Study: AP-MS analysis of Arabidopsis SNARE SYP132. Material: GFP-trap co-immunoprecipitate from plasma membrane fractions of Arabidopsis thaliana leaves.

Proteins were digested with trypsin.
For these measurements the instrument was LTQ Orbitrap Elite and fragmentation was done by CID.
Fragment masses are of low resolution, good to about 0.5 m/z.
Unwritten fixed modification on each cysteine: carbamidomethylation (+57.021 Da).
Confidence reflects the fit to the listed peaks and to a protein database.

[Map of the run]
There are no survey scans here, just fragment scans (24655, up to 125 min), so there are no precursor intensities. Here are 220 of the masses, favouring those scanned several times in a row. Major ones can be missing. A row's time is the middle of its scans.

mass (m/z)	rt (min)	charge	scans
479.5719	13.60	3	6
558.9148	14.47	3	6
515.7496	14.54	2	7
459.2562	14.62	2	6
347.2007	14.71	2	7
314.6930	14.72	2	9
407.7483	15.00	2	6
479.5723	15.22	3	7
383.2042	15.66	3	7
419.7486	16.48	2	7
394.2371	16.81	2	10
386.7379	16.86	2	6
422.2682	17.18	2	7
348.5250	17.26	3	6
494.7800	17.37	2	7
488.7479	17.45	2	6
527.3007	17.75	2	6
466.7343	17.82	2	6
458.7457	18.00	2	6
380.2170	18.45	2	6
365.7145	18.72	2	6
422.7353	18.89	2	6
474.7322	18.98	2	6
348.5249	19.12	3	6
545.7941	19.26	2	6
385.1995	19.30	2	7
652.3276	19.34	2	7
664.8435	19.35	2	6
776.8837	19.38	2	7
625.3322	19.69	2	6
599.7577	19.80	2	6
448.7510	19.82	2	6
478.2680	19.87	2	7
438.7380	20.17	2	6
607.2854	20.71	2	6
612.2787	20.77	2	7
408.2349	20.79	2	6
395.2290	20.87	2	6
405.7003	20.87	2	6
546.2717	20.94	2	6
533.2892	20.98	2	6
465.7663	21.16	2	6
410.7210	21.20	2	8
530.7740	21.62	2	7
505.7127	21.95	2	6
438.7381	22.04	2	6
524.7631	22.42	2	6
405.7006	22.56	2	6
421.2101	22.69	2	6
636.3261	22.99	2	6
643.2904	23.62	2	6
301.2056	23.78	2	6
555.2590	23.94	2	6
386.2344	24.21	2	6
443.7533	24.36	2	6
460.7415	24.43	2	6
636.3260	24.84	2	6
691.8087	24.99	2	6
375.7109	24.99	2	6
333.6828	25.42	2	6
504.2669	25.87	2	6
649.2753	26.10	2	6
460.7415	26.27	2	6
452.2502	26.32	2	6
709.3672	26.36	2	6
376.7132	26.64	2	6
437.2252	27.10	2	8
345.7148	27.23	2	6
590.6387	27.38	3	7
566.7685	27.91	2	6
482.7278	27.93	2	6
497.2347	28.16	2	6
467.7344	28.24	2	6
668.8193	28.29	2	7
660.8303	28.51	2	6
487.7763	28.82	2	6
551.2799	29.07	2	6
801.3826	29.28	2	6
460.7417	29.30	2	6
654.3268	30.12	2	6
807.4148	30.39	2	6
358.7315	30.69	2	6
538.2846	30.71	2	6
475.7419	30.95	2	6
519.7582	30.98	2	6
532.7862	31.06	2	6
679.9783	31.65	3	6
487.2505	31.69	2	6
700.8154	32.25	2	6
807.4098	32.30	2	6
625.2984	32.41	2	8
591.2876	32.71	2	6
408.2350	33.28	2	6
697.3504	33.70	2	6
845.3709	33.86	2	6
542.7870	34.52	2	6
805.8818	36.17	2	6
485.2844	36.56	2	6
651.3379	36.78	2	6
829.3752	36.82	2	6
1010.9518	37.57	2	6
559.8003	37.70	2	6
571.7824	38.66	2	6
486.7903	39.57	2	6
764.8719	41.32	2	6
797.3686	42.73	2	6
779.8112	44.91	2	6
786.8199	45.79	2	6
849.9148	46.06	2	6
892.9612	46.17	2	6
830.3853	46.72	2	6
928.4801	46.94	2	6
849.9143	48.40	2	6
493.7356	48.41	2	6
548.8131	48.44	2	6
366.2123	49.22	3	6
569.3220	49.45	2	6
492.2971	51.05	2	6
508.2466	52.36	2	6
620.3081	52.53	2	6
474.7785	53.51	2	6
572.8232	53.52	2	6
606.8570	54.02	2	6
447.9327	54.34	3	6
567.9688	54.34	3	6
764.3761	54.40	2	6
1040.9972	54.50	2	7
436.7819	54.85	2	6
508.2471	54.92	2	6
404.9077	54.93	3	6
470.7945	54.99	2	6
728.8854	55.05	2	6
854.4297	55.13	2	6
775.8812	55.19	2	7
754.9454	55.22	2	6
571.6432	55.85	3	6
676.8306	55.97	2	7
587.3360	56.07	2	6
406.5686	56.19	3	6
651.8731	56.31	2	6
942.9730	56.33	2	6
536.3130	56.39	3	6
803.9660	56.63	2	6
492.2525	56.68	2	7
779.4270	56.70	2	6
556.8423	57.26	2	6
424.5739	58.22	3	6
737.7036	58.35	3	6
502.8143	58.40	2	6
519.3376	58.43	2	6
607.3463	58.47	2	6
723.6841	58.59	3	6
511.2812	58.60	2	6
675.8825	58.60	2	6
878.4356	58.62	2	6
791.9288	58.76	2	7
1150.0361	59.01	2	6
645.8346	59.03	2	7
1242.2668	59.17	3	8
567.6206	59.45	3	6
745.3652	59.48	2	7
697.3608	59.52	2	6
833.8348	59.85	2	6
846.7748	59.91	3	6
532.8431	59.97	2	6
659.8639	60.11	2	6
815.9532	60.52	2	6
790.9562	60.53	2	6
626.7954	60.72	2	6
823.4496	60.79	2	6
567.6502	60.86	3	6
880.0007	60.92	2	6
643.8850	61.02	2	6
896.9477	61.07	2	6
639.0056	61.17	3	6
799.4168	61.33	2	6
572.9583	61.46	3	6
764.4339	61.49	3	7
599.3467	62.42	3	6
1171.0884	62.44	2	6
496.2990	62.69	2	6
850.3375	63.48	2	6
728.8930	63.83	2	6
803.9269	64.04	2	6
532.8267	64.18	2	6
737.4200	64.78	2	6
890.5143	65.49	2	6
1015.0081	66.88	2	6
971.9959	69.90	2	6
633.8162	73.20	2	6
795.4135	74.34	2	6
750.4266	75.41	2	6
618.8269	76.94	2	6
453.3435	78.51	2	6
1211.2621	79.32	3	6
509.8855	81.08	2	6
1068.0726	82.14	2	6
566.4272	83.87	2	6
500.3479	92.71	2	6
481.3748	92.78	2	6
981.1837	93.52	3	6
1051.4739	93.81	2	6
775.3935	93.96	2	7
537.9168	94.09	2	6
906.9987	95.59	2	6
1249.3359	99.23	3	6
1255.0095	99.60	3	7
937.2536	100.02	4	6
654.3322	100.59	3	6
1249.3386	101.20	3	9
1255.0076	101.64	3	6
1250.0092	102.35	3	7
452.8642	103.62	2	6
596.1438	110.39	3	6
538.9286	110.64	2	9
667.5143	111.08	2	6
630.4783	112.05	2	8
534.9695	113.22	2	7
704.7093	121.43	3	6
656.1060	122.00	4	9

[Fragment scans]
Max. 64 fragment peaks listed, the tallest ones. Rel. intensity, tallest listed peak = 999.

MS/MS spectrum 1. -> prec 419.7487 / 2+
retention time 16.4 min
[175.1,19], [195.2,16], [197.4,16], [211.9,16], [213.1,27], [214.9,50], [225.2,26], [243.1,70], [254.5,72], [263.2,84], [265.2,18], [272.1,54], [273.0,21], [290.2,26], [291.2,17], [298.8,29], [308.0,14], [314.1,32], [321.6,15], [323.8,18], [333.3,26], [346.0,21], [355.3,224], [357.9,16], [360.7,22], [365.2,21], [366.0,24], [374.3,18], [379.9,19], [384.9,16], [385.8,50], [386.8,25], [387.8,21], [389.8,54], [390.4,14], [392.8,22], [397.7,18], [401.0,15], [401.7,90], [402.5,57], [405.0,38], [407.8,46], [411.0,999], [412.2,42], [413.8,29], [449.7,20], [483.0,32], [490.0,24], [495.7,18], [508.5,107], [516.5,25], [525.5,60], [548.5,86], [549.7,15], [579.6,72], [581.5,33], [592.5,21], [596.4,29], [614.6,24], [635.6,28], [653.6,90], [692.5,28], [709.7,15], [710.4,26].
Best match: ELAPRPR
Match probability: 98%
Annotation: 225.2 -> b2-H2O, 243.1 -> b2, 263.2 -> y4 2+, 272.1 -> y2, 314.1 -> b3, 355.3 -> y6 2+, 411.0 -> parent-H2O 2+, 596.4 -> y5, 692.5 -> y6-NH3

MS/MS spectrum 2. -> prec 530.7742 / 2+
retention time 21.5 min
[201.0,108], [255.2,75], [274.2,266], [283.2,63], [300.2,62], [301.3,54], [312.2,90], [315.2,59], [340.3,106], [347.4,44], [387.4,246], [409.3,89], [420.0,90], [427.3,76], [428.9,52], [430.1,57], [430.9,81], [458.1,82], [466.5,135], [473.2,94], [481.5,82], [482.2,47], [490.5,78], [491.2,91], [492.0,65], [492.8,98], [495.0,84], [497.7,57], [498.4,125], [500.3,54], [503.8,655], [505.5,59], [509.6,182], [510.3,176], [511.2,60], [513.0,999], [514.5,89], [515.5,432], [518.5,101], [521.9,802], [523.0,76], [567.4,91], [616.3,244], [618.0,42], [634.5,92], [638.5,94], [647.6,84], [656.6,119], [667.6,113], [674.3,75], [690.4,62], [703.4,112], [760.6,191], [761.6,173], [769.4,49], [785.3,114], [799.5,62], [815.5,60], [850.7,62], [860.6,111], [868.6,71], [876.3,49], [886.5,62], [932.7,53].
Best match: EGGGGSTGAIVR
Match probability: 99%
Annotation: 274.2 -> y2, 283.2 -> b4-H2O, 340.3 -> b5-H2O, 387.4 -> y3, 409.3 -> y9 2+, 427.3 -> b6-H2O, 466.5 -> y11 2+, 515.5 -> y5, 521.9 -> parent-H2O 2+, 616.3 -> y6, 674.3 -> b9, 703.4 -> y7, 760.6 -> y8, 769.4 -> b10-H2O, 799.5 -> y9-H2O, 868.6 -> b11-H2O, 886.5 -> b11

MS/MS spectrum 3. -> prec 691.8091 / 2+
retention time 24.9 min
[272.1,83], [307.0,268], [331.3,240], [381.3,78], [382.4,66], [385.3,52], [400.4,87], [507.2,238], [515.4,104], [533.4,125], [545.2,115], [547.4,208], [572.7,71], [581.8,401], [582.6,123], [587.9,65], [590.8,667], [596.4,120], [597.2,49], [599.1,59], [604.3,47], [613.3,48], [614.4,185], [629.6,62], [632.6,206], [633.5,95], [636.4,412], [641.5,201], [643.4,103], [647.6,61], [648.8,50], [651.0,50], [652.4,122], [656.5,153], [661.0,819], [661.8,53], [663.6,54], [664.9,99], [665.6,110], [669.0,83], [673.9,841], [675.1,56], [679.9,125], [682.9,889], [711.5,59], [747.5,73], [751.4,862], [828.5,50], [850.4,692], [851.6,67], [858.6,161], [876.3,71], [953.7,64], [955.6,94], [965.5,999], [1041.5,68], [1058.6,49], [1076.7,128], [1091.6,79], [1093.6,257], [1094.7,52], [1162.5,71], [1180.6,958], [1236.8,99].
Best match: TTSQDVDESICK
Match probability: 99%
Annotation: 272.1 -> b3-H2O, 307.0 -> y2, 400.4 -> b4-H2O, 507.2 -> y4, 515.4 -> b5-H2O, 533.4 -> b5, 547.4 -> y9 2+, 590.8 -> y10 2+, 604.3 -> a6, 614.4 -> b6-H2O, 632.6 -> b6 or y11-H2O 2+, 636.4 -> y5, 641.5 -> y11 2+, 682.9 -> parent-H2O 2+, 747.5 -> b7, 751.4 -> y6, 850.4 -> y7, 851.6 -> y7 isotope, 876.3 -> b8, 965.5 -> y8, 1058.6 -> b10-H2O, 1076.7 -> b10, 1093.6 -> y9, 1094.7 -> y9 isotope, 1162.5 -> y10-H2O, 1180.6 -> y10, 1236.8 -> b11

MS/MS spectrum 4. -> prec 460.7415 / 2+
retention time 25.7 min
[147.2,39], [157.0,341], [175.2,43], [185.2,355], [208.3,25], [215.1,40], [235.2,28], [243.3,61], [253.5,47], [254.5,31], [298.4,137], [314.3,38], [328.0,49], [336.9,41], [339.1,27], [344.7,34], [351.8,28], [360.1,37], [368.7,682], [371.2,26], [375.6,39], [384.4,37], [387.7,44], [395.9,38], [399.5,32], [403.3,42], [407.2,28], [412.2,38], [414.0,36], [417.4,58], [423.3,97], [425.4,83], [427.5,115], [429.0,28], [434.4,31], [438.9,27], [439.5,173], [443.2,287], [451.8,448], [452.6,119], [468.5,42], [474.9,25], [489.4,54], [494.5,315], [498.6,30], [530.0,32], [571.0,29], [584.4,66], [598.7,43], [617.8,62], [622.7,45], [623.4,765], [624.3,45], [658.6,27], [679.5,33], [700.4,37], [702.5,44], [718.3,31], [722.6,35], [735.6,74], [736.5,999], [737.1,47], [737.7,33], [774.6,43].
Best match: ALIEAM(ox)EK
Match probability: 99%
Annotation: 147.2 -> y1, 185.2 -> b2, 298.4 -> b3, 368.7 -> y6 2+, 423.3 -> y3, 425.4 -> y7 2+, 427.5 -> b4, 451.8 -> parent-H2O 2+, 494.5 -> y4, 623.4 -> y5, 624.3 -> y5 isotope, 736.5 -> y6

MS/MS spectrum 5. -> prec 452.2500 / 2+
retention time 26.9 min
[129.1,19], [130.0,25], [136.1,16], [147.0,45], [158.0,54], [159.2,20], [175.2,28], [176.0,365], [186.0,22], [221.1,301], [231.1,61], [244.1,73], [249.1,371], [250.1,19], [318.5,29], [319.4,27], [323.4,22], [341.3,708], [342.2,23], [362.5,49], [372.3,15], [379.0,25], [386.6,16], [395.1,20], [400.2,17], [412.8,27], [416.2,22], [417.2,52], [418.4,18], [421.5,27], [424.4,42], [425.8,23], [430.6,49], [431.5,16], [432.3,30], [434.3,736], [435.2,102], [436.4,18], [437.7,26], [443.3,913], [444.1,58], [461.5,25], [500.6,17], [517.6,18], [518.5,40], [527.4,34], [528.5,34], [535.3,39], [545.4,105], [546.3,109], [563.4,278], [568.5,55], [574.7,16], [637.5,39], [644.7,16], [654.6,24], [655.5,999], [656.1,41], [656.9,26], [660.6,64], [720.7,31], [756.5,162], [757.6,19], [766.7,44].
Best match: FTSNLPPK
Match probability: 99%
Annotation: 147.0 -> y1, 221.1 -> a2, 231.1 -> b2-H2O, 244.1 -> y2, 249.1 -> b2, 341.3 -> y3, 432.3 -> b4-H2O, 443.3 -> parent-H2O 2+, 545.4 -> b5-H2O, 546.3 -> b5-NH3, 563.4 -> b5, 568.5 -> y5, 637.5 -> y6-H2O, 655.5 -> y6, 660.6 -> b6, 756.5 -> y7

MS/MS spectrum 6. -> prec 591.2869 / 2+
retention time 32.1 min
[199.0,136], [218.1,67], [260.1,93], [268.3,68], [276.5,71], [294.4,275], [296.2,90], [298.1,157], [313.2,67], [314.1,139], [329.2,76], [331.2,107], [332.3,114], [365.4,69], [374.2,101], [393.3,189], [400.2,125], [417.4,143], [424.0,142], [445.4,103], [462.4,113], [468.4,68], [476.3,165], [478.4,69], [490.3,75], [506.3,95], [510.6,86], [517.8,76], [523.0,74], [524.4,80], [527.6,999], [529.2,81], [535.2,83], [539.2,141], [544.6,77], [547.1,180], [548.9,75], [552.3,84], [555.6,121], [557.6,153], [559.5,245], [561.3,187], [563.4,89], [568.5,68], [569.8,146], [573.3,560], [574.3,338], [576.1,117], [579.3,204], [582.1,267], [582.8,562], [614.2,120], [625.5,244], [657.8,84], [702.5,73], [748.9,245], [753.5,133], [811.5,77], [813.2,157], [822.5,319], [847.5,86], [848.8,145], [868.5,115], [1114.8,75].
Best match: EAIDGAYIDSK
Match probability: 90%
Annotation: 313.2 -> y5 2+, 332.3 -> y3-NH3, 445.4 -> y4-NH3, 462.4 -> y4, 468.4 -> b5-H2O, 557.6 -> b6, 582.8 -> parent-H2O 2+, 625.5 -> y5, 702.5 -> b7-H2O, 753.5 -> y7, 868.5 -> y8

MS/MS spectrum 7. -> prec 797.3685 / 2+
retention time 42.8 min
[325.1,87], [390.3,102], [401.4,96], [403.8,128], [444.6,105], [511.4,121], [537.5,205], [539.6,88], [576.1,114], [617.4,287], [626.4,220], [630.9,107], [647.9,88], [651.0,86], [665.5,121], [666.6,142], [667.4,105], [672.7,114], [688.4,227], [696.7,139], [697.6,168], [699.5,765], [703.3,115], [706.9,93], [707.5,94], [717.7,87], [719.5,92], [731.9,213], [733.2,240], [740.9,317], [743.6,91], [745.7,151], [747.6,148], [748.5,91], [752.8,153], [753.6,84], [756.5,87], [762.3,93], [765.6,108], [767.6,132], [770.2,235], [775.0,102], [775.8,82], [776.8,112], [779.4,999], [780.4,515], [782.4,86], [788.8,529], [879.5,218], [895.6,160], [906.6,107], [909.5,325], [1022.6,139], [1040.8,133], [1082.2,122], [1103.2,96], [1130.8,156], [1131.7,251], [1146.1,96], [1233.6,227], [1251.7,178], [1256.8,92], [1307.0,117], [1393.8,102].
Best match: (ac)-ATQPATESVQCFGR
Match probability: 90%
Annotation: 325.1 -> b3-H2O, 511.4 -> b5, 626.4 -> y11 2+, 740.9 -> y13 2+, 788.8 -> parent-H2O 2+, 909.5 -> b9-H2O, 1233.6 -> y11-H2O, 1251.7 -> y11

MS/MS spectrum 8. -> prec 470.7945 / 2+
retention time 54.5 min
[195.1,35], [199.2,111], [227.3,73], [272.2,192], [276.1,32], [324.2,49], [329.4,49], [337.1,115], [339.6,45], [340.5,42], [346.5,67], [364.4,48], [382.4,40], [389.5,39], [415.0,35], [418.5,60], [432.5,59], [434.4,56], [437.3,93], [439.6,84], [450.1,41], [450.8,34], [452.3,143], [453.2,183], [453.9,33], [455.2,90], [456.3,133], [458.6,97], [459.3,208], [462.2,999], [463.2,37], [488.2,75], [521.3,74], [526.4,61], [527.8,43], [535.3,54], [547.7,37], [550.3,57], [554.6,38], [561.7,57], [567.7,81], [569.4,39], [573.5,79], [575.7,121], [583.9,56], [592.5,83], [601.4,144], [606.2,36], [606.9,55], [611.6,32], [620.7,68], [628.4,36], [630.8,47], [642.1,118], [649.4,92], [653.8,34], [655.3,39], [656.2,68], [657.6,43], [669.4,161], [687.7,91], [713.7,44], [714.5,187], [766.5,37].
Best match: LLILTDPR
Match probability: 98%
Annotation: 199.2 -> a2, 227.3 -> b2, 272.2 -> y2, 462.2 -> parent-H2O 2+, 488.2 -> y4, 601.4 -> y5, 669.4 -> b6, 714.5 -> y6, 766.5 -> b7

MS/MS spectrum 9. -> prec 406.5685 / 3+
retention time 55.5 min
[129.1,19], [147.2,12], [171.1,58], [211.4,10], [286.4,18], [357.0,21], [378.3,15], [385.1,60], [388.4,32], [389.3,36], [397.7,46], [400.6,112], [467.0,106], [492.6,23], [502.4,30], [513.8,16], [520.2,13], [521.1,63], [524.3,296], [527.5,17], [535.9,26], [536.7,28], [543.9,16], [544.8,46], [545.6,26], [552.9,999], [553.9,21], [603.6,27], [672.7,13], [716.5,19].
Best match: LGDIM(ox)GLLNKK
Match probability: 99%
Annotation: 171.1 -> b2, 389.3 -> y3, 400.6 -> parent-H2O 3+, 467.0 -> y8 2+, 502.4 -> y4, 524.3 -> y9 2+, 536.7 -> b10 2+, 552.9 -> y10 2+, 603.6 -> b6, 716.5 -> b7

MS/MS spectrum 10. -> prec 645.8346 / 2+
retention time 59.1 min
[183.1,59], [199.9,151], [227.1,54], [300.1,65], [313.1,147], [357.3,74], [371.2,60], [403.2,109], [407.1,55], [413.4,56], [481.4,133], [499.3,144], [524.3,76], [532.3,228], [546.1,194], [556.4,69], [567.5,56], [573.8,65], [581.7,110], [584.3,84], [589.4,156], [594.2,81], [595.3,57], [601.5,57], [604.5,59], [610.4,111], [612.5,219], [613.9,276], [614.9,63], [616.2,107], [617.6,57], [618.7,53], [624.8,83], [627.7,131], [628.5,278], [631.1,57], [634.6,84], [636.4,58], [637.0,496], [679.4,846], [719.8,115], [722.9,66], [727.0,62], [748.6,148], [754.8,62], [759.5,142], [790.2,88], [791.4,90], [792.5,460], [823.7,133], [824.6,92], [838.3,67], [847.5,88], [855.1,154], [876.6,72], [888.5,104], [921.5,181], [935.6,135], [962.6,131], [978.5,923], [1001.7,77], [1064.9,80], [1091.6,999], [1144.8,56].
Best match: AQLGEIFELDR
Match probability: 99%
Annotation: 183.1 -> b2-NH3, 313.1 -> b3, 403.2 -> y3, 499.3 -> b5, 532.3 -> y4, 584.3 -> a6, 601.5 -> y10-H2O 2+, 610.4 -> y10 2+, 612.5 -> b6, 637.0 -> parent-H2O 2+, 679.4 -> y5, 759.5 -> b7, 792.5 -> y6, 888.5 -> b8, 921.5 -> y7, 978.5 -> y8, 1001.7 -> b9, 1091.6 -> y9

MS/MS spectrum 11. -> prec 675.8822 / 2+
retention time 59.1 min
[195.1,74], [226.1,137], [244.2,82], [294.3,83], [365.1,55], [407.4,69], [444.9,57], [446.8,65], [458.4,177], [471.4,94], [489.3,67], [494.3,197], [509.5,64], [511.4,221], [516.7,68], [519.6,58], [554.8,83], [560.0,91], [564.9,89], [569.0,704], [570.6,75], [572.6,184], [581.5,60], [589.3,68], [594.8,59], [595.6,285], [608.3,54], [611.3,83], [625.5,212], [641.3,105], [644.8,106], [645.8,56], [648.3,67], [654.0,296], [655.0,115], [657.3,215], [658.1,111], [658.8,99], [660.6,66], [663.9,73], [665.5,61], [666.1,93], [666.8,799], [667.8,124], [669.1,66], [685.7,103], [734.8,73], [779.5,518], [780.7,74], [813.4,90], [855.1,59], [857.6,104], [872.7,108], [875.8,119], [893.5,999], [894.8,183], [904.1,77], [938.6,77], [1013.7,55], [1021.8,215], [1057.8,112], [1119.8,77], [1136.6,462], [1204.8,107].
Best match: TLDKNLATSLFK
Match probability: 99%
Annotation: 294.3 -> y2, 407.4 -> y3, 458.4 -> b4, 494.3 -> y4, 511.4 -> y9 2+, 569.0 -> y10 2+, 572.6 -> b5, 595.6 -> y5, 625.5 -> y11 2+, 685.7 -> b6, 779.5 -> y7, 780.7 -> y7 isotope, 857.6 -> b8, 893.5 -> y8, 1021.8 -> y9, 1057.8 -> b10, 1119.8 -> y10-NH3, 1136.6 -> y10, 1204.8 -> b11

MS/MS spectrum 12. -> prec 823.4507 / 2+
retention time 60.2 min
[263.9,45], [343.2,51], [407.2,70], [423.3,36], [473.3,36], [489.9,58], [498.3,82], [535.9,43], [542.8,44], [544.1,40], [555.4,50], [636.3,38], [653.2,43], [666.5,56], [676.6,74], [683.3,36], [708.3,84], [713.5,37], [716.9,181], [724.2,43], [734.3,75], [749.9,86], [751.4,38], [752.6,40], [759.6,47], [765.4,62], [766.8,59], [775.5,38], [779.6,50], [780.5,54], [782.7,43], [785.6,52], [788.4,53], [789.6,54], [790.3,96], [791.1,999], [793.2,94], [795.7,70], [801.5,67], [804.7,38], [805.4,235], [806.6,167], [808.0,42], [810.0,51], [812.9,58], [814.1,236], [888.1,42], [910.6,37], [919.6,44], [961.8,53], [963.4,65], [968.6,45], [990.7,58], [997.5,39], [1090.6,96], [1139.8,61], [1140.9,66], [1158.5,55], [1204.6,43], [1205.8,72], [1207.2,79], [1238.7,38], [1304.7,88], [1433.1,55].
Best match: FAM(ox)LGAAGAIAPEILGK
Match probability: 90%
Annotation: 749.9 -> y16 2+, 788.4 -> b9-H2O, 814.1 -> parent-H2O 2+, 919.6 -> b10, 968.6 -> y10, 990.7 -> b11

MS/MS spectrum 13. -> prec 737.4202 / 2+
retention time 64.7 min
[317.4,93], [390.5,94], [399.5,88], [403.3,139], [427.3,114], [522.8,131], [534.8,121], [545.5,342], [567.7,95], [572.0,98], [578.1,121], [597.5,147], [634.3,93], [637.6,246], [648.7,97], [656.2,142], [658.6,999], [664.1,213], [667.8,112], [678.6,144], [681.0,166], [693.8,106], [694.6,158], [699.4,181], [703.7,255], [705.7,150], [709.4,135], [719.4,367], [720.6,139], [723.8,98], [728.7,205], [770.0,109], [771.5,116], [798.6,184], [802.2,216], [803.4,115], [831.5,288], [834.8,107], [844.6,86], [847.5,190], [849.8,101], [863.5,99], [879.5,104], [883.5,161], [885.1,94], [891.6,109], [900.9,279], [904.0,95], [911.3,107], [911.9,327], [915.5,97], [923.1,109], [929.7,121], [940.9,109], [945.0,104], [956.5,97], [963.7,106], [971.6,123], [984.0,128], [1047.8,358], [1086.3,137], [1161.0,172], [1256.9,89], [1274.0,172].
Best match: TVLIM(ox)ELINNVAK
Match probability: 99%
Annotation: 317.4 -> y3, 399.5 -> a4, 545.5 -> y5, 637.6 -> y11 2+, 658.6 -> y6, 703.7 -> b6, 728.7 -> parent-H2O 2+, 798.6 -> b7-H2O, 900.9 -> y8, 929.7 -> b8, 1047.8 -> y9, 1161.0 -> y10, 1256.9 -> b11, 1274.0 -> y11

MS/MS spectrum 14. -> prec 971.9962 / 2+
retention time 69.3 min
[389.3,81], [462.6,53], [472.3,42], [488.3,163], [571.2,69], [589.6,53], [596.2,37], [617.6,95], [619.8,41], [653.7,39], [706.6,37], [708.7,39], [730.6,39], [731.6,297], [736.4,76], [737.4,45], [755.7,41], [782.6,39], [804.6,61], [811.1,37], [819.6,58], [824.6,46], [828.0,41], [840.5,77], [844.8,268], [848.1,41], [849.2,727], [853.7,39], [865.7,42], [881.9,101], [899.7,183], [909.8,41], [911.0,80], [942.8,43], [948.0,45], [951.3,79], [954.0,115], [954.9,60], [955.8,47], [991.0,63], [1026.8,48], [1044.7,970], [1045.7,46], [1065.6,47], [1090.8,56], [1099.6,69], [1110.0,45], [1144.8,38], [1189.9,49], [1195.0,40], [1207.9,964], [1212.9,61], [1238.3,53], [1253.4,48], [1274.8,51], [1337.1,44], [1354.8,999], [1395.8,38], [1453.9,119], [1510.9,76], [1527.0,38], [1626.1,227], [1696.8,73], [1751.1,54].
Best match: FVADGVFYAELNEVLTR
Match probability: 99%
Annotation: 389.3 -> y3, 472.3 -> b5-H2O, 488.3 -> y4, 589.6 -> b6, 617.6 -> y5, 731.6 -> y6, 736.4 -> b7, 737.4 -> b7 isotope, 844.8 -> y7, 849.2 -> y15 2+, 899.7 -> b8, 1026.8 -> y9-H2O, 1044.7 -> y9, 1045.7 -> y9 isotope, 1099.6 -> b10, 1207.9 -> y10, 1354.8 -> y11, 1453.9 -> y12, 1510.9 -> y13, 1626.1 -> y14, 1751.1 -> b16-H2O

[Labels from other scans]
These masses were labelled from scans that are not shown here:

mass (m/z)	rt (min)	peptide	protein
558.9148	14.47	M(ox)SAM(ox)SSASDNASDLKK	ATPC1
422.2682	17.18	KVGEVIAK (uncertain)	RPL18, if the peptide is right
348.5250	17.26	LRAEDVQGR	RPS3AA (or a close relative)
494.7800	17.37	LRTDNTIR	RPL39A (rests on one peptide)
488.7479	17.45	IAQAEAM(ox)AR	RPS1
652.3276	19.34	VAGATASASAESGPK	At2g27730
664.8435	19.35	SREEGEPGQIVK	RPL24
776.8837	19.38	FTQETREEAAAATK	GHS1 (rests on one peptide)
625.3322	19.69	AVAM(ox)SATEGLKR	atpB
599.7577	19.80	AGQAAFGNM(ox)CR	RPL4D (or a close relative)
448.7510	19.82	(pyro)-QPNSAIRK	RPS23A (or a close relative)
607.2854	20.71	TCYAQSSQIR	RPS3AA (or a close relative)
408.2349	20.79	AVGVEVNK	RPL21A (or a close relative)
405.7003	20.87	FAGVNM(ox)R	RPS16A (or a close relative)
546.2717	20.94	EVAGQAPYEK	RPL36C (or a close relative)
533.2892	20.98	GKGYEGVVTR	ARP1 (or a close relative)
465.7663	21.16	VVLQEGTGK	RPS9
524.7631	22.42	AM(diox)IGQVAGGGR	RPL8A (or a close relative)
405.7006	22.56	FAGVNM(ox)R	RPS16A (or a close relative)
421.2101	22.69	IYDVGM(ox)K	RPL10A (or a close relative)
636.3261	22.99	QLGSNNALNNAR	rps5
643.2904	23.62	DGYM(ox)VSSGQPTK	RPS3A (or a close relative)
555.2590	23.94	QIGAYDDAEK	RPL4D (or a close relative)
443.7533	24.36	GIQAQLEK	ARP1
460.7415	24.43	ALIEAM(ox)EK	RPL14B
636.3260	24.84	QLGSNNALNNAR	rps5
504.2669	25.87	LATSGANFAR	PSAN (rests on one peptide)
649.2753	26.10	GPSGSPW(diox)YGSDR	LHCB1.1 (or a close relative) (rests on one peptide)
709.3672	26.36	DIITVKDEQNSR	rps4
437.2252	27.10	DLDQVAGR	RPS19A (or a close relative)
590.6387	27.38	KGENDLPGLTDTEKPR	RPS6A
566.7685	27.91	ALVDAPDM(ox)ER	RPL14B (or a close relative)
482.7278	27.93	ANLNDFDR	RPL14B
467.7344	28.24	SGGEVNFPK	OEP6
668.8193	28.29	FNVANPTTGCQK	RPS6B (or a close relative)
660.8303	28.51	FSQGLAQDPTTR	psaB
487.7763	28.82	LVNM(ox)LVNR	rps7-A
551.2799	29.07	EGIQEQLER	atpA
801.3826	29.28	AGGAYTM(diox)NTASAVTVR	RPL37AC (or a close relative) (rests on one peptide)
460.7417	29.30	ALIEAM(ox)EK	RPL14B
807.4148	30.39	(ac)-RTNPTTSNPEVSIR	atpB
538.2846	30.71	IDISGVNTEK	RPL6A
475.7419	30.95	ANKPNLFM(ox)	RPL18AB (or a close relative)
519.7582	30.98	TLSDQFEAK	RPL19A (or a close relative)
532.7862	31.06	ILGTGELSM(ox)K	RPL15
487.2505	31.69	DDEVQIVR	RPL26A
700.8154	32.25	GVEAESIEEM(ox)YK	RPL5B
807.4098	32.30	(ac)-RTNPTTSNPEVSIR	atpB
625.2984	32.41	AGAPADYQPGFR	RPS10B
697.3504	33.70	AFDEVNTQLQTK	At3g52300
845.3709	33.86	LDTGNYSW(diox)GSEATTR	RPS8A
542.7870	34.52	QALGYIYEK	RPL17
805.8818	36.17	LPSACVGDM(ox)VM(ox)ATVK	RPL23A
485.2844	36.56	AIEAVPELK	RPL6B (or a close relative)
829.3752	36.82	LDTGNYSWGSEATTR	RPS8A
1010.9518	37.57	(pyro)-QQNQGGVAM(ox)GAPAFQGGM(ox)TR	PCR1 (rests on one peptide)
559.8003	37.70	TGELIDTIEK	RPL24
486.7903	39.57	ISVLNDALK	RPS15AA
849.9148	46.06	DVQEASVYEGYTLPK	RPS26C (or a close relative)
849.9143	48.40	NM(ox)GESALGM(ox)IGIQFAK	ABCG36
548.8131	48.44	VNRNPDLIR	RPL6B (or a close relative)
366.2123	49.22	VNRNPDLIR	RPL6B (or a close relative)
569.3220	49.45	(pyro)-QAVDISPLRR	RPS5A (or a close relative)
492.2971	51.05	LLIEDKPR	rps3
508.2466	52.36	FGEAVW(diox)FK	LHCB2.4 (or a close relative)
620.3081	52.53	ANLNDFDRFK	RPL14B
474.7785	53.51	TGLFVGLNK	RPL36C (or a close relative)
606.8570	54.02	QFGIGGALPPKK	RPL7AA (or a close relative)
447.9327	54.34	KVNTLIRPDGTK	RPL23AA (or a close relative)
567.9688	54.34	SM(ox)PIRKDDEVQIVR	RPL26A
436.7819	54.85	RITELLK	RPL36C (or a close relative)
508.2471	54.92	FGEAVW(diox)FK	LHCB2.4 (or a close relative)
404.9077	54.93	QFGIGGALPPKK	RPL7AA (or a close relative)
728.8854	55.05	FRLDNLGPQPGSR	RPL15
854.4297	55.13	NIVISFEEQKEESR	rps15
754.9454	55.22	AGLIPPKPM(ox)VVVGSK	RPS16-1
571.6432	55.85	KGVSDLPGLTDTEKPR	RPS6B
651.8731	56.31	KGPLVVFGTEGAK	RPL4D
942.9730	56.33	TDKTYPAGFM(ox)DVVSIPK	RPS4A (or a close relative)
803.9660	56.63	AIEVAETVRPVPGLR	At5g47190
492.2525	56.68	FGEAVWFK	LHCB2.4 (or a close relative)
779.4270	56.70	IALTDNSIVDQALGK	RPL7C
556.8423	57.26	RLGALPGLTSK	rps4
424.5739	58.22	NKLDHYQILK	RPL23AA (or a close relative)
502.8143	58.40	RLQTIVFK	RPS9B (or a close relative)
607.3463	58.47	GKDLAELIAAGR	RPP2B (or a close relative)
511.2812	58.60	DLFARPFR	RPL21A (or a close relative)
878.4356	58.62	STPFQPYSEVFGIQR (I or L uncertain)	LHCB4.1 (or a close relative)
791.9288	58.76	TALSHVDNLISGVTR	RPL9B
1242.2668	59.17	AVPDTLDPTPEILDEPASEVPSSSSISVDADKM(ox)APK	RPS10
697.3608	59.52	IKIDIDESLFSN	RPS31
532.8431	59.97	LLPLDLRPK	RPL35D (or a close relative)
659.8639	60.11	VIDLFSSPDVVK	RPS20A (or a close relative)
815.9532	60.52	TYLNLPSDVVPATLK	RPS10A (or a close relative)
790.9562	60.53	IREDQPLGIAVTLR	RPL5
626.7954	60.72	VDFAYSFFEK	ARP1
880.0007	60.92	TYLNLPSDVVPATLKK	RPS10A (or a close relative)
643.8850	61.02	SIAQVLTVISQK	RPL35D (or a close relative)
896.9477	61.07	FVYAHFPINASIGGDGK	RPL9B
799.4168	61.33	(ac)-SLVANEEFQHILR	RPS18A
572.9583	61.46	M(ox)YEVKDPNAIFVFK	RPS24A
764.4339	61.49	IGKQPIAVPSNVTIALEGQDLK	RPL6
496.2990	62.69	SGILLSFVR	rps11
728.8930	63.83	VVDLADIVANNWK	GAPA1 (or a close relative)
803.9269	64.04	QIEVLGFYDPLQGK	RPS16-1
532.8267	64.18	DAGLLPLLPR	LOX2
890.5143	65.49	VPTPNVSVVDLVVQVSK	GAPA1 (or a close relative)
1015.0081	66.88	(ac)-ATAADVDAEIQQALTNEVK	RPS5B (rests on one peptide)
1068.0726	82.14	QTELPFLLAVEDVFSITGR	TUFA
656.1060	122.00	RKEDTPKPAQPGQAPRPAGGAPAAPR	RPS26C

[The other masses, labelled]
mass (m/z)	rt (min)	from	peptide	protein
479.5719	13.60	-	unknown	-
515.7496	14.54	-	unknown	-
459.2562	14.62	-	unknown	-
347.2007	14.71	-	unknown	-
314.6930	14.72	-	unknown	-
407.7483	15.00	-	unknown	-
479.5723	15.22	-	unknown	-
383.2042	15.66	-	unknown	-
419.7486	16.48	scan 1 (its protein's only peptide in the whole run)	ELAPRPR	RPL36B (rests on one peptide)
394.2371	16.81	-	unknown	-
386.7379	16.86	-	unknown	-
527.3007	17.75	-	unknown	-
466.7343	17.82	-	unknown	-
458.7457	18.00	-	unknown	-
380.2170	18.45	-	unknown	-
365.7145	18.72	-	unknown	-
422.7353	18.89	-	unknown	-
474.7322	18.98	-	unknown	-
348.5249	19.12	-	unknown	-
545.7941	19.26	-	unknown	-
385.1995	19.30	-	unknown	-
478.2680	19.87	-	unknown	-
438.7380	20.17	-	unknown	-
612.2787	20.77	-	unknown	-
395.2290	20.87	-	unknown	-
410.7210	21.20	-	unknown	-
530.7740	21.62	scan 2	EGGGGSTGAIVR	RPL5
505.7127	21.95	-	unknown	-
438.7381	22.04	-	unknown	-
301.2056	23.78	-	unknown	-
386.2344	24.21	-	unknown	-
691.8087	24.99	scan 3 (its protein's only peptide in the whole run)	TTSQDVDESICK	RPS13B (rests on one peptide)
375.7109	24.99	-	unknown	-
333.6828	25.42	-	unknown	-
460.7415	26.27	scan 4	ALIEAM(ox)EK	RPL14B
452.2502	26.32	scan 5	FTSNLPPK	RPL35AB (or a close relative)
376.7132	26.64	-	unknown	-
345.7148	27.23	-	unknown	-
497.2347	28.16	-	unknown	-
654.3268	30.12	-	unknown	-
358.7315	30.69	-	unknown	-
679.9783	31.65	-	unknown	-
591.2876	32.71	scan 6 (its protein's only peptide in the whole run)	EAIDGAYIDSK	RPS11C (rests on one peptide)
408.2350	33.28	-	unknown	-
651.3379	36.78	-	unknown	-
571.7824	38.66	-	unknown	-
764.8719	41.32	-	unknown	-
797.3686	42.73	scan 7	(ac)-ATQPATESVQCFGR	RPS16A (or a close relative)
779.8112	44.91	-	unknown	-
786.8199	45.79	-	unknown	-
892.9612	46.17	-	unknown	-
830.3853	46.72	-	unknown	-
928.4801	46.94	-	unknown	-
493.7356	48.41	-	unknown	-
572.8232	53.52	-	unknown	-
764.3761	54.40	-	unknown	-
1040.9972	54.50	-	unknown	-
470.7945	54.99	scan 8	LLILTDPR	RPSaA (or a close relative)
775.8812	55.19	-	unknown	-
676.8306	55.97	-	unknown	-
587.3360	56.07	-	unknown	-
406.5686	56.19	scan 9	LGDIM(ox)GLLNKK	At5g47190
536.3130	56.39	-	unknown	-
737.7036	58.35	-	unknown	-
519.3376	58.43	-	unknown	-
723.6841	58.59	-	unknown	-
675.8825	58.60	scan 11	TLDKNLATSLFK	RPL7AA (or a close relative)
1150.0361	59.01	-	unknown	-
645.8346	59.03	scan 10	AQLGEIFELDR	psbB
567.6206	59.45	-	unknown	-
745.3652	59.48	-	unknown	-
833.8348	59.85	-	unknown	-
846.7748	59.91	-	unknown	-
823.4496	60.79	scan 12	FAM(ox)LGAAGAIAPEILGK	LHCA3
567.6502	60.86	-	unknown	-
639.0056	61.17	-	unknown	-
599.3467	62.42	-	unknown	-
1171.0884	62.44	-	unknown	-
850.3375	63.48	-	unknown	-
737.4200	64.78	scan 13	TVLIM(ox)ELINNVAK	At5g08670 (or a close relative)
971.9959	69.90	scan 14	FVADGVFYAELNEVLTR	RPS3A (or a close relative)
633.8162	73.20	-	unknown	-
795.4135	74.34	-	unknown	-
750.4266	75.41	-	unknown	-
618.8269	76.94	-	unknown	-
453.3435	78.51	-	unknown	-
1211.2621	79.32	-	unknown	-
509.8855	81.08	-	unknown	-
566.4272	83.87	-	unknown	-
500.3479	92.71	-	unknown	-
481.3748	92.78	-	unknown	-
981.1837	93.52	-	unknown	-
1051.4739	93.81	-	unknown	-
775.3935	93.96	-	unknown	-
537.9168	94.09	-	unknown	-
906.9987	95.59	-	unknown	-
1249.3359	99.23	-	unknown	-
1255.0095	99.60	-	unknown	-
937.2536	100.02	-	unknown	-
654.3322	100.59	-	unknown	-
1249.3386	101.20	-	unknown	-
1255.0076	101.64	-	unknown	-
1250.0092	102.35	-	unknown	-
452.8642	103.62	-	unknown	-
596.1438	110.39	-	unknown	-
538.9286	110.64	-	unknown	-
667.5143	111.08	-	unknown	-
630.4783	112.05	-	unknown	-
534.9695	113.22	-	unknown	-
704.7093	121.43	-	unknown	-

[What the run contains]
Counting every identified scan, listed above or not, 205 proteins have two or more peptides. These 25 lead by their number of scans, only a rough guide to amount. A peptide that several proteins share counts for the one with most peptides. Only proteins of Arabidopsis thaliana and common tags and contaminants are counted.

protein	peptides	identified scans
ATP synthase subunit beta, chloroplastic (atpB, P19366)	22	233
Small ribosomal subunit protein eS4z (RPS4A, Q93VH9) (or a close relative)	17	215
Small ribosomal subunit protein eS6y (RPS6B, P51430)	15	161
Small ribosomal subunit protein uS13z/uS13y/uS13x (RPS18A, P34788)	7	140
Large ribosomal subunit protein uL4y (RPL4D, P49691)	16	128
Large ribosomal subunit protein uL6z/uL6y (RPL9B, P49209)	10	124
Large ribosomal subunit protein uL3z (ARP1, P17094)	16	119
Small ribosomal subunit protein uS11z (RPS14A, Q9SIH0)	9	119
Small ribosomal subunit protein uS3z (RPS3A, Q9SIP7) (or a close relative)	14	118
Large ribosomal subunit protein eL22z (RPL22B, Q9M9W1)	6	116
Large ribosomal subunit protein uL5z (RPL11A, P42795) (or a close relative)	4	116
Small ribosomal subunit protein eS8z (RPS8A, Q93VG5)	8	106
Small ribosomal subunit protein uS4z (RPS9B, Q9LXG1)	15	105
Small ribosomal subunit protein uS3c (rps3, P56798)	15	102
Large ribosomal subunit protein uL3c (RPL3A, Q9SKX4)	9	101
Large ribosomal subunit protein uL2z (RPL8A, P46286) (or a close relative)	5	101
Large ribosomal subunit protein eL19x (RPL19A, Q9SRX2)	7	95
Large ribosomal subunit protein uL23z (RPL23AA, Q8LD46) (or a close relative)	10	92
Small ribosomal subunit protein uS7z (RPS5A, Q9ZUT9)	12	87
Large ribosomal subunit protein eL8z (RPL7AA, P49692)	8	80
Large ribosomal subunit protein uL15c (RPL15, P25873)	9	76
Glyceraldehyde-3-phosphate dehydrogenase GAPA1, chloroplastic (GAPA1, P25856)	8	74
Large ribosomal subunit protein uL2cz/uL2cy (rpl2-A, P56791)	6	73
Small ribosomal subunit protein uS15z (RPS13A, P59223)	6	73
Large ribosomal subunit protein uL16z (RPL10A, Q93VT9)	5	73